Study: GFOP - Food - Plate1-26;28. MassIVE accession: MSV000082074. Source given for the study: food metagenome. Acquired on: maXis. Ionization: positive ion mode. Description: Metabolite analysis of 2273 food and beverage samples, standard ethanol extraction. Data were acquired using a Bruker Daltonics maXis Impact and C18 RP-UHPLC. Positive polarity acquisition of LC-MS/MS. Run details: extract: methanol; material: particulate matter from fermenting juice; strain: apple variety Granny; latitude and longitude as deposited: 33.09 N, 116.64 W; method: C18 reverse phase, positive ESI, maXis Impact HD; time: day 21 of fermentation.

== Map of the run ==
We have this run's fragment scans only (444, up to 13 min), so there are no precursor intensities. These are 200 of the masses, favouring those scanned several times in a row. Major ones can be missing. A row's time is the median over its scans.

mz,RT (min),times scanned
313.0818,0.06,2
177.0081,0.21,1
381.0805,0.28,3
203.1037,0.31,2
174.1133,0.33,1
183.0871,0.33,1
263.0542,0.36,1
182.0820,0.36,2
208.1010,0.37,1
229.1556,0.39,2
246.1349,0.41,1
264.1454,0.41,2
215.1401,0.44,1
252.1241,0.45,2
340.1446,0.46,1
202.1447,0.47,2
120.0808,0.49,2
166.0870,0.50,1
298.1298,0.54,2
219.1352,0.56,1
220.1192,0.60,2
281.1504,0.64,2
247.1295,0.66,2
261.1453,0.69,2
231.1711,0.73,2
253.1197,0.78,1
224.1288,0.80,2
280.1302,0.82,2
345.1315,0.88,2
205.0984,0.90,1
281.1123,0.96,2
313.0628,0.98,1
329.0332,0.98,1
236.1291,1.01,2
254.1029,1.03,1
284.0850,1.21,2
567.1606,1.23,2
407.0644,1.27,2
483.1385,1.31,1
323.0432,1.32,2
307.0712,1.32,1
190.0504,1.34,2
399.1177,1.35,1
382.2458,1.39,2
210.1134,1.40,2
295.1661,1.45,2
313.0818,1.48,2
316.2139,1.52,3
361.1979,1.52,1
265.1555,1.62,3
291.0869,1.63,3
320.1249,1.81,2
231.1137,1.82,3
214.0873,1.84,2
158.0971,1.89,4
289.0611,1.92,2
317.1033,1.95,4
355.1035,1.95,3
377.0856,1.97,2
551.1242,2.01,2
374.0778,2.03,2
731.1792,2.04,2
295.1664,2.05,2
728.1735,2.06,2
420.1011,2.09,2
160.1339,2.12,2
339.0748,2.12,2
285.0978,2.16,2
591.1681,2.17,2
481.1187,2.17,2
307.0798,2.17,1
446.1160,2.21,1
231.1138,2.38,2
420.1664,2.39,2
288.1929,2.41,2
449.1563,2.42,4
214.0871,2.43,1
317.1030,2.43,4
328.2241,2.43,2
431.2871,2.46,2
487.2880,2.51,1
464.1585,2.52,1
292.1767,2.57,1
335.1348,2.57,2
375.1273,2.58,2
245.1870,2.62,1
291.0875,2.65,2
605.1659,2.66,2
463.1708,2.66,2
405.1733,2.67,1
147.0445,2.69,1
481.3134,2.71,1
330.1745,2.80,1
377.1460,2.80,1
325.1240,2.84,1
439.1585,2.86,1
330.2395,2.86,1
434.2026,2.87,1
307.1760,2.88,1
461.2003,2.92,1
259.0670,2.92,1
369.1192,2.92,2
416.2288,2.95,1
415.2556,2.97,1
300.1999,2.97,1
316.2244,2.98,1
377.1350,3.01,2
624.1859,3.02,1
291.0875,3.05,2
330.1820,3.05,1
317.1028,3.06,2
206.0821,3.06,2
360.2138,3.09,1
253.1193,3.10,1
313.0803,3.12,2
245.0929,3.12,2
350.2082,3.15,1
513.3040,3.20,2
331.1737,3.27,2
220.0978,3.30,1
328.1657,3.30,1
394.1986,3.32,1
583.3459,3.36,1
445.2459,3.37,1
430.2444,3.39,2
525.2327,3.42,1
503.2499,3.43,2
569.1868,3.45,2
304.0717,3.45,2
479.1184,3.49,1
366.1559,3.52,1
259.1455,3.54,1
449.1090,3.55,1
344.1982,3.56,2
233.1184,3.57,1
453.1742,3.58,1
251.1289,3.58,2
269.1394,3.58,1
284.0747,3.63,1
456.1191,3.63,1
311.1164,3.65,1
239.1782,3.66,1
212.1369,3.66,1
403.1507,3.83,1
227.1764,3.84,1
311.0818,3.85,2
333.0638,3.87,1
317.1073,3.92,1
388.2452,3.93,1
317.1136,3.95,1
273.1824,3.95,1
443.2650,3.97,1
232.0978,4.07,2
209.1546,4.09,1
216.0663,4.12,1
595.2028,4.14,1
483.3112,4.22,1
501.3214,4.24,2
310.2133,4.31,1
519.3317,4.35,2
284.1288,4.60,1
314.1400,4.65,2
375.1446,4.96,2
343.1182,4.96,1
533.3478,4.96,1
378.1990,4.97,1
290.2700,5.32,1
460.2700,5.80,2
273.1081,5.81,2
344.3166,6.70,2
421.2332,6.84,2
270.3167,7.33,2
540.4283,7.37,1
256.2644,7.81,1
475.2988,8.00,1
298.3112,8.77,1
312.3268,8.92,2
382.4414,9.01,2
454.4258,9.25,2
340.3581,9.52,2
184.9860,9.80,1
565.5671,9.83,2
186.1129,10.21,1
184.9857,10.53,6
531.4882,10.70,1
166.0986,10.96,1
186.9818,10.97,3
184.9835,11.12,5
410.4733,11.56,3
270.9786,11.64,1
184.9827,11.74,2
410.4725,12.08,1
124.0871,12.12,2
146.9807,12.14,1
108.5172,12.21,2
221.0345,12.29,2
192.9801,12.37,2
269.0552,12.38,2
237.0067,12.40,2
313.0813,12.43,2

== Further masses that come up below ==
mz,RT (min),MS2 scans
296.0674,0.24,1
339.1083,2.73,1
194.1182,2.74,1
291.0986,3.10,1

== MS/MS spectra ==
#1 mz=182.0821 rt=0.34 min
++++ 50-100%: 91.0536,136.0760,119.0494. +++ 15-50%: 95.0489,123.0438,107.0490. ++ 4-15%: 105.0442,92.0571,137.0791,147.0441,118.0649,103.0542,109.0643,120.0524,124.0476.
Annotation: Neutral formula C9H11NO3 ([M+H]+); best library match Tyrosine, SMILES NC(Cc1ccc(O)cc1)C(=O)O. Class: Organic acids and derivatives / Carboxylic acids and derivatives.
Fragment ions: 147.0441: C9H7O2+ | 136.0760: C8H10NO+ tyrosine immonium | 123.0438: C7H7O2+ | 119.0494: C8H7O+ | 118.0649: C8H8N+ | 109.0643: C7H9O+ from *Cc1ccc(O)cc1 | 107.0490: C7H7O+ hydroxybenzyl | 103.0542: C8H7+ | 95.0489: C6H7O+ from *c1ccc(O)cc1 | 91.0536: C7H7+ benzyl/tropylium

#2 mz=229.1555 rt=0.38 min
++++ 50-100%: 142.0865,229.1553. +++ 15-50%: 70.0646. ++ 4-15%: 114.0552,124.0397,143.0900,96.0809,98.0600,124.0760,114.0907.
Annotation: [M]+ of C11H21N2O3; best candidate, uncertain: Tmap, CC(C(=O)N1CCCC1C(=O)[O-])[N+](C)(C)C. Estimated probability 0.59.
Fragment ions: 229.1553: C11H21N2O3+ precursor | 142.0865: C7H12NO2+ | 124.0760: C7H10NO+ | 124.0397: C6H6NO2+ | 114.0907: C6H12NO+ | 114.0552: C5H8NO2+ | 98.0600: C5H8NO+ | 96.0809: C6H10N+ | 70.0646: C4H8N+
Candidates for C11H20N2O3 [M]+, with the chance of each: Tmap, CC(C(=O)N1CCCC1C(=O)[O-])[N+](C)(C)C: 59% | none of these: 41%

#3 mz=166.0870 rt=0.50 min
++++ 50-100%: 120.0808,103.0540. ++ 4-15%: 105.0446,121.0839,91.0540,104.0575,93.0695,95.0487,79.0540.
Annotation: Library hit: Phenylalanine; C9H11NO2; [M+H]+; NC(Cc1ccccc1)C(=O)O. (Organic acids and derivatives > Carboxylic acids and derivatives).
Fragment ions: 120.0808: C8H10N+ phenylalanine immonium | 103.0540: C8H7+ | 95.0487: C6H7O+ | 93.0695: C7H9+ from *Cc1ccccc1 | 91.0540: C7H7+ benzyl/tropylium | 79.0540: C6H7+ from *c1ccccc1

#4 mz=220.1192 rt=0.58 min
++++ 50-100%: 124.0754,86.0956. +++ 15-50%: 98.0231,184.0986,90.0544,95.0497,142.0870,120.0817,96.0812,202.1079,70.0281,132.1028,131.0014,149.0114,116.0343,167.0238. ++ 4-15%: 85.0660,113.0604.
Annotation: [M+H]+ of C9H17NO5; best candidate, uncertain: pantothenic acid, CC(C)(CO)C(O)C(=O)NCCC(=O)O. Estimated probability 0.65.
Fragment ions: 202.1079: C9H16NO4+ | 142.0870: C7H12NO2+ | 132.1028: C6H14NO2+ | 124.0754: C7H10NO+ | 120.0817: C8H10N+ | 116.0343: C4H6NO3+ | 113.0604: C6H9O2+ | 98.0231: C4H4NO2+ | 96.0812: C6H10N+ | 95.0497: C6H7O+ | 90.0544: C3H8NO2+ | 86.0956: C5H12N+ | 70.0281: C3H4NO+
Candidates for C9H17NO5 [M+H]+, with the chance of each: pantothenic acid, CC(C)(CO)C(O)C(=O)NCCC(=O)O: 65% | 3-[(3,5-dihydroxy-3-methylpentanoyl)amino]propanoic acid, CC(O)(CCO)CC(=O)NCCC(=O)O: 8% | 3-[(2,4-dihydroxy-4-methylpentanoyl)amino]propanoic acid, CC(C)(O)CC(O)C(=O)NCCC(=O)O: 4% | 3-[(2,5-dihydroxy-4-methylpentanoyl)amino]propanoic acid, CC(CO)CC(O)C(=O)NCCC(=O)O: 4% | none of these: 19%

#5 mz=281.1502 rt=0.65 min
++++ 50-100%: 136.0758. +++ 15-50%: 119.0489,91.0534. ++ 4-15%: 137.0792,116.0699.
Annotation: Level 3: C14H20N2O4 | [M+H]+ | Tyrosyl-Valine or isomer | CC(C)C(NC(=O)C(N)Cc1ccc(O)cc1)C(=O)O. Compound class: Organic acids and derivatives > Carboxylic acids and derivatives.
Fragment ions: 136.0758: C8H10NO+ | 119.0489: C8H7O+ | 116.0699: C5H10NO2+ | 91.0534: C7H7+

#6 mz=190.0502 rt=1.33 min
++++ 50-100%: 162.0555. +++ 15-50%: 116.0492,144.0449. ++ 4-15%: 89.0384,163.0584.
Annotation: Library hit: Kynurenic acid; C10H7NO3; [M+H]+; O=C(O)c1cc(=O)c2ccccc2[nH]1. The isomer 1-oxo-1,2-dihydroisoquinoline-3-carboxylic acid (O=C(O)c1cc2ccccc2c(=O)[nH]1) fits about as well. Compound class: Organoheterocyclic compounds / Quinolines and derivatives.
Fragment ions: 162.0555: C9H8NO2+ | 144.0449: C9H6NO+ | 116.0492: C8H6N+ | 89.0384: C7H5+

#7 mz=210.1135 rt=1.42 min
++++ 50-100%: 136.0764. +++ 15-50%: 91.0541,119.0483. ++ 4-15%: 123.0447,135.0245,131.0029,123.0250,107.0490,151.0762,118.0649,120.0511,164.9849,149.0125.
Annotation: C11H15NO3, seen as [M+H]+; assigned to Tyrosine ethyl ester, CCOC(=O)C(N)Cc1ccc(O)cc1. Estimated probability 0.93. Likely class: Carboxylic acids and derivatives.
Fragment ions: 151.0762: C9H11O2+ | 136.0764: C8H10NO+ tyrosine immonium | 123.0447: C7H7O2+ | 118.0649: C8H8N+ | 107.0490: C7H7O+ hydroxybenzyl | 91.0541: C7H7+ benzyl/tropylium
Candidates for C11H15NO3 [M+H]+, with the chance of each: Tyrosine ethyl ester, CCOC(=O)C(N)Cc1ccc(O)cc1: 93% | none of these: 7%

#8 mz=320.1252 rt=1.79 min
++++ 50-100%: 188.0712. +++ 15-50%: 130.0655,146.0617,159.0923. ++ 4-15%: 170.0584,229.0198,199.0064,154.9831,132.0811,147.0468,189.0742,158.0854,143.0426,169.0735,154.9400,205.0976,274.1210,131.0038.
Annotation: [M+H]+ of C15H17N3O5; a weak lead is aspartyltryptophan, NC(CC(=O)O)C(=O)NC(Cc1c[nH]c2ccccc12)C(=O)O or something close to it. Estimated probability 0.60. Likely class: Carboxylic acids and derivatives.
Fragment ions: 205.0976: C11H13N2O2+ | 188.0712: C11H10NO2+ | 170.0584: C8H10O4+• | 159.0923: C10H11N2+ | 132.0811: C9H10N+ | 130.0655: C9H8N+

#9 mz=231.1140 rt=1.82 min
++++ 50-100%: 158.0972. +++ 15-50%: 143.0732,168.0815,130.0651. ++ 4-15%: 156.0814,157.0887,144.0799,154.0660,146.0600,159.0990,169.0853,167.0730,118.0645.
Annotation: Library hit: Tetrahydroharman-3-carboxylic acid; C13H14N2O2; [M+H]+; CC1NC(C(=O)O)Cc2c1[nH]c1ccccc21. Compound class: Alkaloids and derivatives / Harmala alkaloids.
Fragment ions: 168.0815: C12H10N+ | 158.0972: C11H12N+ | 157.0887: C11H11N+• | 156.0814: C11H10N+ | 154.0660: C11H8N+ | 146.0600: C9H8NO+ | 143.0732: C10H9N+• | 130.0651: C9H8N+ indolylmethyl (quinolinium) | 118.0645: C8H8N+

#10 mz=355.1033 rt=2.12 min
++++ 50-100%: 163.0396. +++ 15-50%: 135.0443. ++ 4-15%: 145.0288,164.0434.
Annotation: Neutral formula C16H18O9 ([M+H]+); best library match Chlorogenic Acid, SMILES O=C(C=Cc1ccc(O)c(O)c1)OC1CC(O)(C(=O)O)CC(O)C1O. Could also be Cryptochlorogenic acid (O=C(C=Cc1ccc(O)c(O)c1)OC1C(O)CC(O)(C(=O)O)CC1O). Belongs to Organooxygen compounds.
Fragment ions: 163.0396: C9H7O3+ | 145.0288: C9H5O2+ | 135.0443: C8H7O2+

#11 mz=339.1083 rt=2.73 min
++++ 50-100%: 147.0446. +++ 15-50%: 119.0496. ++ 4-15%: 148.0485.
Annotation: Neutral formula C16H18O8 ([M+H]+); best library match 1,3,4-trihydroxy-5-[(E)-3-(4-hydroxyphenyl)prop-2-enoyl]oxycyclohexane-1-carboxylic acid, SMILES O=C(C=Cc1ccc(O)cc1)OC1CC(O)(C(=O)O)CC(O)C1O. The isomer 4-P-Coumaroylquinic acid (O=C(C=Cc1ccc(O)cc1)OC1C(O)CC(O)(C(=O)O)CC1O) fits about as well. (Organooxygen compounds).
Fragment ions: 147.0446: C9H7O2+ | 119.0496: C8H7O+

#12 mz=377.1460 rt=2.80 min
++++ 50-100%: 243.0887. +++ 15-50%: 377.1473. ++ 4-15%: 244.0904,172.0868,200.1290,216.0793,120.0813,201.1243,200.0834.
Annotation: [M+H]+ of C17H20N4O6, probably Riboflavin, Cc1cc2nc3c(=O)[nH]c(=O)nc-3n(CC(O)C(O)C(O)CO)c2cc1C. Estimated probability 0.89. Likely class: Pteridines and derivatives.
Fragment ions: 377.1473: C17H21N4O6+ precursor | 243.0887: C12H11N4O2+ from *n1c2nc(=O)[nH]c(=O)c-2nc2cc(C)c(C)cc21 | 201.1243: C9H17N2O3+ | 172.0868: C10H10N3+ | 120.0813: C8H10N+
Candidates for C17H20N4O6 [M+H]+, with the chance of each: Riboflavin, Cc1cc2nc3c(=O)[nH]c(=O)nc-3n(CC(O)C(O)C(O)CO)c2cc1C: 89% | none of these: 11%

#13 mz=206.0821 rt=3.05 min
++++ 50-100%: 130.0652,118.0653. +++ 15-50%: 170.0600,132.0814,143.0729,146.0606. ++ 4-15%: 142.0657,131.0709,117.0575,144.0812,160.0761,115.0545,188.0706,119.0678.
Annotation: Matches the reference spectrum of Indolelactic acid. Formula C11H11NO3, ion [M+H]+, structure O=C(O)C(O)Cc1c[nH]c2ccccc12. Class: Organoheterocyclic compounds / Indoles and derivatives.
Fragment ions: 188.0706: C11H10NO2+ | 170.0600: C11H8NO+ | 160.0761: C10H10NO+ | 146.0606: C9H8NO+ | 144.0812: C10H10N+ | 143.0729: C10H9N+• | 142.0657: C10H8N+ | 132.0814: C9H10N+ from *Cc1c[nH]c2ccccc12 | 130.0652: C9H8N+ indolylmethyl (quinolinium) | 118.0653: C8H8N+ from *c1c[nH]c2ccccc12 | 117.0575: C8H7N+• | 115.0545: C9H7+

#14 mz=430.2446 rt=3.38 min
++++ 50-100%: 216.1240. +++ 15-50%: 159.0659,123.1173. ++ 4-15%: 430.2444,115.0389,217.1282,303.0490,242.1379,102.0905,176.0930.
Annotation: [M+H]+ of C21H35NO8, probably COC(=O)CCC(=O)OCCN1C(C)(C)CC(OC(=O)CCC(=O)OC)CC1(C)C. Estimated probability 0.78. Likely class: Carboxylic acids and derivatives.
Fragment ions: 430.2444: C21H36NO8+ precursor | 242.1379: C12H20NO4+ | 216.1240: C10H18NO4+ | 159.0659: C7H11O4+ from *CCOC(=O)CCC(=O)OC | 123.1173: C9H15+ | 115.0389: C5H7O3+ from *C(=O)CCC(=O)OC | 102.0905: C5H12NO+
Candidates for C21H35NO8 [M+H]+, with the chance of each: COC(=O)CCC(=O)OCCN1C(C)(C)CC(OC(=O)CCC(=O)OC)CC1(C)C: 78% | none of these: 22%

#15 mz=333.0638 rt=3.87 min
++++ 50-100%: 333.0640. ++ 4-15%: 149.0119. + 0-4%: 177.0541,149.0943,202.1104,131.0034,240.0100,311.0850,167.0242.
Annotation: [M+Na]+ of C12H14N4O4S, probably Sulfadimethoxine, COc1cc(NS(=O)(=O)c2ccc(N)cc2)nc(OC)n1. Estimated probability 0.74. Likely class: Benzene and substituted derivatives. This ion alone may not settle the call.
Fragment ions: 333.0640: C12H14N4NaO4S+ precursor | 240.0100: C11H7NNaO2S+ | 177.0541: C10H9O3+

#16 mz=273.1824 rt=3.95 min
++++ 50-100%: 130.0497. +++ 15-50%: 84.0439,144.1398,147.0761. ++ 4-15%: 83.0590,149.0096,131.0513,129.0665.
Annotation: C13H24N2O4, [M+H]+, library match (level 2). SMILES CCCCCCCC(=O)NC(CCC(N)=O)C(=O)O Regioisomers cannot be ruled out by MS2.
Fragment ions: 147.0761: C5H11N2O3+ from *NC(CCC(N)=O)C(=O)O | 130.0497: C5H8NO3+ from *C(CCC(N)=O)C(=O)O | 129.0665: C5H9N2O2+ | 84.0439: C4H6NO+

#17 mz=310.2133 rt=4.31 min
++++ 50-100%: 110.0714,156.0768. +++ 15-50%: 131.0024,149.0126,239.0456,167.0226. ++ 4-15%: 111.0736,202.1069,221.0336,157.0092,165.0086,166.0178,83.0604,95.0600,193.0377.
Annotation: Neutral formula C16H27N3O3 ([M+H]+); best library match C10:0 N-Acyl Histidine, SMILES CCCCCCCCCC(=O)NC(Cc1c[nH]cn1)C(=O)O.
Fragment ions: 156.0768: C6H10N3O2+ from *NC(Cc1c[nH]cn1)C(=O)O | 110.0714: C5H8N3+ histidine immonium

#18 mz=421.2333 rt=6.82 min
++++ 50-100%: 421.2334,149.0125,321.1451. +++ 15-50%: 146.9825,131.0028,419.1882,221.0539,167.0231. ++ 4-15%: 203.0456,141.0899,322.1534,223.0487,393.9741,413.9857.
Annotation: C18H39O7P, seen as [M+Na]+; assigned to Tri(butoxyethyl)phosphate, CCCCOCCOP(=O)(OCCOCCCC)OCCOCCCC. Estimated probability 0.90. Likely class: Organic phosphoric acids and derivatives.
Fragment ions: 421.2334: C18H39NaO7P+ precursor | 321.1451: C12H27NaO6P+ | 203.0456: C6H13NaO4P+ | 146.9825: C2H5NaO4P+
Candidates for C18H39O7P [M+Na]+, with the chance of each: Tri(butoxyethyl)phosphate, CCCCOCCOP(=O)(OCCOCCCC)OCCOCCCC: 90% | none of these: 10%

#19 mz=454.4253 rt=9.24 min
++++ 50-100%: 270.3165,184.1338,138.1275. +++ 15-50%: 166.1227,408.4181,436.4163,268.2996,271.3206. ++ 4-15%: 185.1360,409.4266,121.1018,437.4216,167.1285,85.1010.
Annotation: [M+H]+ of C28H55NO3; a weak lead is 10-(octadecylamino)-10-oxodecanoic acid, CCCCCCCCCCCCCCCCCCNC(=O)CCCCCCCCC(=O)O or something close to it. Estimated probability 0.69. Likely class: Fatty Acyls.
Fragment ions: 436.4163: C28H54NO2+ | 270.3165: C18H40N+ | 268.2996: C18H38N+ | 184.1338: C10H18NO2+ | 166.1227: C10H16NO+ | 138.1275: C9H16N+ | 121.1018: C9H13+ | 85.1010: C6H13+

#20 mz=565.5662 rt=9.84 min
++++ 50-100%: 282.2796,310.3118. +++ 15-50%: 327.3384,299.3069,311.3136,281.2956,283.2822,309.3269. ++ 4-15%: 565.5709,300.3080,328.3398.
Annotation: [M+H]+ of C36H72N2O2; probably N-[2-(hexadecanoylamino)ethyl]octadecanamide, CCCCCCCCCCCCCCCCCC(=O)NCCNC(=O)CCCCCCCCCCCCCCC or a near isomer. Estimated probability 0.73. Likely class: Fatty Acyls.
Fragment ions: 565.5709: C36H73N2O2+ precursor | 327.3384: C20H43N2O+ | 310.3118: C20H40NO+ | 309.3269: C20H41N2+ | 299.3069: C18H39N2O+ | 282.2796: C18H36NO+ | 281.2956: C18H37N2+

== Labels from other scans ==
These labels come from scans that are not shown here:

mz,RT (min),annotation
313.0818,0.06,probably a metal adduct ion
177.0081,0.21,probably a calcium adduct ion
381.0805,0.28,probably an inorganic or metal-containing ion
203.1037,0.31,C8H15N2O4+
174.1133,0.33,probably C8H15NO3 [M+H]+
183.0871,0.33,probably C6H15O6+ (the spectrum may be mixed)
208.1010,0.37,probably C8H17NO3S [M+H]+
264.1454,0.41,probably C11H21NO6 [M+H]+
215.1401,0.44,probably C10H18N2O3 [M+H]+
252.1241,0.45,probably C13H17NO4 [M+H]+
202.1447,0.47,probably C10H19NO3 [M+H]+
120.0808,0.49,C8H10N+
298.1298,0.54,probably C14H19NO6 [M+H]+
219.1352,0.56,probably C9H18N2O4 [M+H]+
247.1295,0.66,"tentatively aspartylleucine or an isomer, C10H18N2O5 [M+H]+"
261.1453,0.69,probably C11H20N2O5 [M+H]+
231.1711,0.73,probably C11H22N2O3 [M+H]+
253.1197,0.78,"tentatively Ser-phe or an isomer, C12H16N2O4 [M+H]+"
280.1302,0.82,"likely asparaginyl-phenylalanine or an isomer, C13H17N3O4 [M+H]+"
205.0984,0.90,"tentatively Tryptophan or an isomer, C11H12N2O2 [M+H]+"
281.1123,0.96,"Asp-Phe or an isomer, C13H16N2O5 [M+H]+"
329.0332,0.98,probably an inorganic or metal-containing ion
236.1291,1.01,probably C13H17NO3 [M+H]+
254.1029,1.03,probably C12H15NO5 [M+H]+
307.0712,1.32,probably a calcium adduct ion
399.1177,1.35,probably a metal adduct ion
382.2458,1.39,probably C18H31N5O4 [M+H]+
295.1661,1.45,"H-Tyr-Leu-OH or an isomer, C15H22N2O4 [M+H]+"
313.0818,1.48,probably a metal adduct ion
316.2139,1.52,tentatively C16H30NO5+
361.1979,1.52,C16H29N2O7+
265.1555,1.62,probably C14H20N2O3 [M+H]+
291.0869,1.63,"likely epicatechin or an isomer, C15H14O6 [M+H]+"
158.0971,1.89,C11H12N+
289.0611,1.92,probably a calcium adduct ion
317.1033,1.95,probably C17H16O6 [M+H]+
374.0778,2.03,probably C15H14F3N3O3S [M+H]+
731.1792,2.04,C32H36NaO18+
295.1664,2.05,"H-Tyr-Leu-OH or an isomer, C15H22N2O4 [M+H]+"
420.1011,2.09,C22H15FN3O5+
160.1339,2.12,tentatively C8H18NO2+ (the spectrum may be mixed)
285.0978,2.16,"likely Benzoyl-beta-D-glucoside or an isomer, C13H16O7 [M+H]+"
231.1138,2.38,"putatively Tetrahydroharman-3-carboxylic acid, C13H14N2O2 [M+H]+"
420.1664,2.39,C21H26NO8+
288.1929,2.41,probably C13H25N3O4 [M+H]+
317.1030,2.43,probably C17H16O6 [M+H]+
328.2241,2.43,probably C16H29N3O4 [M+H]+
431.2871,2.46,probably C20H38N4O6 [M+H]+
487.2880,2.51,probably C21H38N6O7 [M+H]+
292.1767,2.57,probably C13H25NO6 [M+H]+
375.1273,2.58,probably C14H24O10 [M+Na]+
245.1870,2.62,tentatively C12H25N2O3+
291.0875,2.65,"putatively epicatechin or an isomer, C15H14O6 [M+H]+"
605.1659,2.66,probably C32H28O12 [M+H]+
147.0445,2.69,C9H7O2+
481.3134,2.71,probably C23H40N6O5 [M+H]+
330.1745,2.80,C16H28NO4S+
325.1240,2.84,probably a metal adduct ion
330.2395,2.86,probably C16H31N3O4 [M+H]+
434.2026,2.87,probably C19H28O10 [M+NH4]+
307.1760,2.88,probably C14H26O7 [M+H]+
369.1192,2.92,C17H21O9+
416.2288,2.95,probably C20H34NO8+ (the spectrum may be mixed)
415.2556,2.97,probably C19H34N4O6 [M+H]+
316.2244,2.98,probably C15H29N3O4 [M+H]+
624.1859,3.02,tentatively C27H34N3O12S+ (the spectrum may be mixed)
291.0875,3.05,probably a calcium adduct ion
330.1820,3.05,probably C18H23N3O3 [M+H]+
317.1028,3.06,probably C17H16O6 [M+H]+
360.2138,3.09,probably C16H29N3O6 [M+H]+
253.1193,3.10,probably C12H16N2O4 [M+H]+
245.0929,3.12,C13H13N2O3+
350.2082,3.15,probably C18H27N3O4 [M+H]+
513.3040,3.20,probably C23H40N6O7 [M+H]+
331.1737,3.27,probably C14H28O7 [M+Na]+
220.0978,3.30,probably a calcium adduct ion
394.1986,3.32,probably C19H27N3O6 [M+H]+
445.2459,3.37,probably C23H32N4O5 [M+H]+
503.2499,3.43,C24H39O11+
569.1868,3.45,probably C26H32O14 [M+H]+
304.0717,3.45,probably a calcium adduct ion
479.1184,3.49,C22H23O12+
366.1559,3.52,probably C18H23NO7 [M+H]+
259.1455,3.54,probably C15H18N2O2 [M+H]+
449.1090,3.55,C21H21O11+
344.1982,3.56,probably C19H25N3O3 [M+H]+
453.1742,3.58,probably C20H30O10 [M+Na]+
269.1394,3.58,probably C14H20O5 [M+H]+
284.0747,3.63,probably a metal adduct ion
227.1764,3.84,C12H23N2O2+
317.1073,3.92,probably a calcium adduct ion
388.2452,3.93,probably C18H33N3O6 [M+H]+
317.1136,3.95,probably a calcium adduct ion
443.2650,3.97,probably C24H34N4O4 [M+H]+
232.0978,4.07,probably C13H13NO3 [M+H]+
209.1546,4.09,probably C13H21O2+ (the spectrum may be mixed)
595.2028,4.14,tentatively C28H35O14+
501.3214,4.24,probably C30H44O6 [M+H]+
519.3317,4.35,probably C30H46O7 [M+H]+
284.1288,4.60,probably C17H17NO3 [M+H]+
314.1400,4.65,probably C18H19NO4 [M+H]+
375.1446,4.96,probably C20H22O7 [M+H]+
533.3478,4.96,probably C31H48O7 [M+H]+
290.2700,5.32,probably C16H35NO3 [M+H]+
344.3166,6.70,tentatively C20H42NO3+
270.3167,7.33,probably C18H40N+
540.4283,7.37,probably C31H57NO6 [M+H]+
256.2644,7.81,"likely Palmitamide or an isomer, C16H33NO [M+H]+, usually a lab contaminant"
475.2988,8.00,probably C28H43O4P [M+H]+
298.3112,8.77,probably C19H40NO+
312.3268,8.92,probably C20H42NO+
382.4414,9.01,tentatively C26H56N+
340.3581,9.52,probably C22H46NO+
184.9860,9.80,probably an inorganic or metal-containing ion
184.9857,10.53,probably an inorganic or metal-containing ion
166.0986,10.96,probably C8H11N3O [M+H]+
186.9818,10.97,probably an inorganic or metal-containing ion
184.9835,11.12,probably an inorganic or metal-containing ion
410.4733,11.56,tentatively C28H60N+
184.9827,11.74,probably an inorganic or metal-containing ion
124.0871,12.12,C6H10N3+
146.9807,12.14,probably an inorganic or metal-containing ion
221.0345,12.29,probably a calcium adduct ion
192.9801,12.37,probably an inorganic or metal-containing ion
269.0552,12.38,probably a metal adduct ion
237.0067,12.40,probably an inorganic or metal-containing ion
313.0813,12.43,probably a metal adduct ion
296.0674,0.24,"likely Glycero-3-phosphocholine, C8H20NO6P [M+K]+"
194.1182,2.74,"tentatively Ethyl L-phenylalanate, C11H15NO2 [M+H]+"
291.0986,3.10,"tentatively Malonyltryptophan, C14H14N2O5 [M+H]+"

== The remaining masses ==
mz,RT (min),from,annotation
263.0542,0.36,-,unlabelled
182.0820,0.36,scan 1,"putatively Tyrosine, C9H11NO3 [M+H]+"
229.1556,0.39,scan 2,"tentatively Tmap, C11H21N2O3 [M]+"
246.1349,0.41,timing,probably [M+H-H2O]+ of the molecule that gives 264.1454 (C11H21NO6)
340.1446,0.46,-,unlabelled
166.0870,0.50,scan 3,"putatively Phenylalanine, C9H11NO2 [M+H]+"
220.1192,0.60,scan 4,"tentatively pantothenic acid, C9H17NO5 [M+H]+"
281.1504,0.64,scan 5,"tentatively Tyrosyl-Valine or an isomer, C14H20N2O4 [M+H]+"
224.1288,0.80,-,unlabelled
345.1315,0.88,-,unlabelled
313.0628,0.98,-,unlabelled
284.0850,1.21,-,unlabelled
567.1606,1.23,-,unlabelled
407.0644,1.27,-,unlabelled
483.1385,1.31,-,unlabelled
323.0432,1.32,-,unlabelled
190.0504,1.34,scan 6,"putatively Kynurenic acid or an isomer, C10H7NO3 [M+H]+"
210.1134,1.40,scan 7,"Tyrosine ethyl ester, C11H15NO3 [M+H]+"
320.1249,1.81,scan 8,"tentatively aspartyltryptophan or an isomer, C15H17N3O5 [M+H]+"
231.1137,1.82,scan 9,"putatively Tetrahydroharman-3-carboxylic acid, C13H14N2O2 [M+H]+"
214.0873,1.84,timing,probably [M+H-NH3]+ of the molecule that gives 231.1137 (putatively Tetrahydroharman-3-carboxylic acid)
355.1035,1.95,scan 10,"putatively Chlorogenic Acid or an isomer, C16H18O9 [M+H]+"
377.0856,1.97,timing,probably [M+Na]+ of the molecule that gives 355.1035 (putatively Chlorogenic Acid or an isomer)
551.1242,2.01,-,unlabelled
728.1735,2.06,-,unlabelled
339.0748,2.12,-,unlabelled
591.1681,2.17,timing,probably [2M+Na]+ of the molecule that gives 285.0978 (likely Benzoyl-beta-D-glucoside or an isomer)
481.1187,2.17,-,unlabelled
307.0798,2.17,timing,probably [M+Na]+ of the molecule that gives 285.0978 (likely Benzoyl-beta-D-glucoside or an isomer)
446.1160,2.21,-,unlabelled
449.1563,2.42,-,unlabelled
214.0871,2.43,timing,probably [M+H-NH3]+ of the molecule that gives 231.1138 (putatively Tetrahydroharman-3-carboxylic acid)
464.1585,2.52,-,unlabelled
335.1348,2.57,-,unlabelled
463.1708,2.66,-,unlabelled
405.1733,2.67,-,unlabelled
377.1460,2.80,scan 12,"likely Riboflavin, C17H20N4O6 [M+H]+"
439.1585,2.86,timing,probably [M+Na]+ of the molecule that gives 434.2026 (C19H28O10)
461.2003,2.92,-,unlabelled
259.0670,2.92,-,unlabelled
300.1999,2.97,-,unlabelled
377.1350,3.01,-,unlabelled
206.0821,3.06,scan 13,"putatively Indolelactic acid, C11H11NO3 [M+H]+"
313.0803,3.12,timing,probably [M+Na]+ of the molecule that gives 291.0986 (tentatively Malonyltryptophan)
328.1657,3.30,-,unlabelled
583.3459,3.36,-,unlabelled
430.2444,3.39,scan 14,"likely COC(=O)CCC(=O)OCCN1C(C)(C)CC(OC(=O)CCC(=O)OC)CC1(C)C, C21H35NO8 [M+H]+, usually a lab contaminant"
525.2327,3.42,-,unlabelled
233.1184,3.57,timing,probably [M+H-2H2O]+ of the molecule that gives 269.1394 (C14H20O5)
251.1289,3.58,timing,probably [M+H-H2O]+ of the molecule that gives 269.1394 (C14H20O5)
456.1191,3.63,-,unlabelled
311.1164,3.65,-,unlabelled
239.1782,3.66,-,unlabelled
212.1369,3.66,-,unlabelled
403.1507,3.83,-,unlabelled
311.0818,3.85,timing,"probably [M+H]+ of the molecule that gives 333.0638 (likely Sulfadimethoxine), often an added standard"
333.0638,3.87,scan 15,"likely Sulfadimethoxine, C12H14N4O4S [M+Na]+, often an added standard"
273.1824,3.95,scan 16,"putatively CCCCCCCC(=O)NC(CCC(N)=O)C(=O)O, C13H24N2O4 [M+H]+"
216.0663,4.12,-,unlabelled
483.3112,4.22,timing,probably [M+H-H2O]+ of the molecule that gives 501.3214 (C30H44O6)
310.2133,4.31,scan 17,"putatively C10:0 N-Acyl Histidine, C16H27N3O3 [M+H]+"
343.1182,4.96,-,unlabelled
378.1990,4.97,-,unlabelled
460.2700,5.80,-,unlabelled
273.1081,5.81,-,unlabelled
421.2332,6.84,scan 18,"Tri(butoxyethyl)phosphate, C18H39O7P [M+Na]+, usually a lab contaminant"
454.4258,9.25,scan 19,"tentatively 10-(octadecylamino)-10-oxodecanoic acid or an isomer, C28H55NO3 [M+H]+, usually a lab contaminant"
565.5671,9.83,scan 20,"likely N-[2-(hexadecanoylamino)ethyl]octadecanamide or an isomer, C36H72N2O2 [M+H]+, usually a lab contaminant"
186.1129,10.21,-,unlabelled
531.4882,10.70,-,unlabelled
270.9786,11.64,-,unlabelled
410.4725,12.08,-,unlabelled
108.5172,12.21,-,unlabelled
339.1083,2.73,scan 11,"putatively 1,3,4-trihydroxy-5-[(E)-3-(4-hydroxyphenyl)prop-2-enoyl]oxycyclohexane-1-carboxylic acid or an isomer, C16H18O8 [M+H]+"

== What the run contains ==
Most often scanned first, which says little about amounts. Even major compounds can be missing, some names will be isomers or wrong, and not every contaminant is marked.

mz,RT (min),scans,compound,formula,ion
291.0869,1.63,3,likely epicatechin or an isomer,C15H14O6,[M+H]+
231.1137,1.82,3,putatively Tetrahydroharman-3-carboxylic acid,C13H14N2O2,[M+H]+
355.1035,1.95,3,putatively Chlorogenic Acid or an isomer,C16H18O9,[M+H]+
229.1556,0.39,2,tentatively Tmap,C11H21N2O3,[M]+
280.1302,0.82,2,likely asparaginyl-phenylalanine or an isomer,C13H17N3O4,[M+H]+
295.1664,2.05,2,H-Tyr-Leu-OH or an isomer,C15H22N2O4,[M+H]+
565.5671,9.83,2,"likely N-[2-(hexadecanoylamino)ethyl]octadecanamide or an isomer, usually a lab contaminant",C36H72N2O2,[M+H]+
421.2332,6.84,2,"Tri(butoxyethyl)phosphate, usually a lab contaminant",C18H39O7P,[M+Na]+
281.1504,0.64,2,tentatively Tyrosyl-Valine or an isomer,C14H20N2O4,[M+H]+
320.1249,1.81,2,tentatively aspartyltryptophan or an isomer,C15H17N3O5,[M+H]+
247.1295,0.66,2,tentatively aspartylleucine or an isomer,C10H18N2O5,[M+H]+
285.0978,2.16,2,likely Benzoyl-beta-D-glucoside or an isomer,C13H16O7,[M+H]+
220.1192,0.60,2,tentatively pantothenic acid,C9H17NO5,[M+H]+
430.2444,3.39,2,"likely COC(=O)CCC(=O)OCCN1C(C)(C)CC(OC(=O)CCC(=O)OC)CC1(C)C, usually a lab contaminant",C21H35NO8,[M+H]+
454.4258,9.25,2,"tentatively 10-(octadecylamino)-10-oxodecanoic acid or an isomer, usually a lab contaminant",C28H55NO3,[M+H]+
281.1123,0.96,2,Asp-Phe or an isomer,C13H16N2O5,[M+H]+
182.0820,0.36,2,putatively Tyrosine,C9H11NO3,[M+H]+
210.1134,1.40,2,Tyrosine ethyl ester,C11H15NO3,[M+H]+
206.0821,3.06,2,putatively Indolelactic acid,C11H11NO3,[M+H]+
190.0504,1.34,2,putatively Kynurenic acid or an isomer,C10H7NO3,[M+H]+
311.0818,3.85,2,"likely Sulfadimethoxine, often an added standard",C12H14N4O4S,probably [M+H]+
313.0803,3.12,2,tentatively Malonyltryptophan,C14H14N2O5,probably [M+Na]+
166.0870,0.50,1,putatively Phenylalanine,C9H11NO2,[M+H]+
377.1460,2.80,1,likely Riboflavin,C17H20N4O6,[M+H]+
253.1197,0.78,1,tentatively Ser-phe or an isomer,C12H16N2O4,[M+H]+
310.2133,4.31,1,putatively C10:0 N-Acyl Histidine,C16H27N3O3,[M+H]+
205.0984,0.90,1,tentatively Tryptophan or an isomer,C11H12N2O2,[M+H]+
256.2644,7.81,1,"likely Palmitamide or an isomer, usually a lab contaminant",C16H33NO,[M+H]+
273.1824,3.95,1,putatively CCCCCCCC(=O)NC(CCC(N)=O)C(=O)O,C13H24N2O4,[M+H]+
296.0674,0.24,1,likely Glycero-3-phosphocholine,C8H20NO6P,[M+K]+
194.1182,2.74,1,tentatively Ethyl L-phenylalanate,C11H15NO2,[M+H]+
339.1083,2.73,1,"putatively 1,3,4-trihydroxy-5-[(E)-3-(4-hydroxyphenyl)prop-2-enoyl]oxycyclohexane-1-carboxylic acid or an isomer",C16H18O8,[M+H]+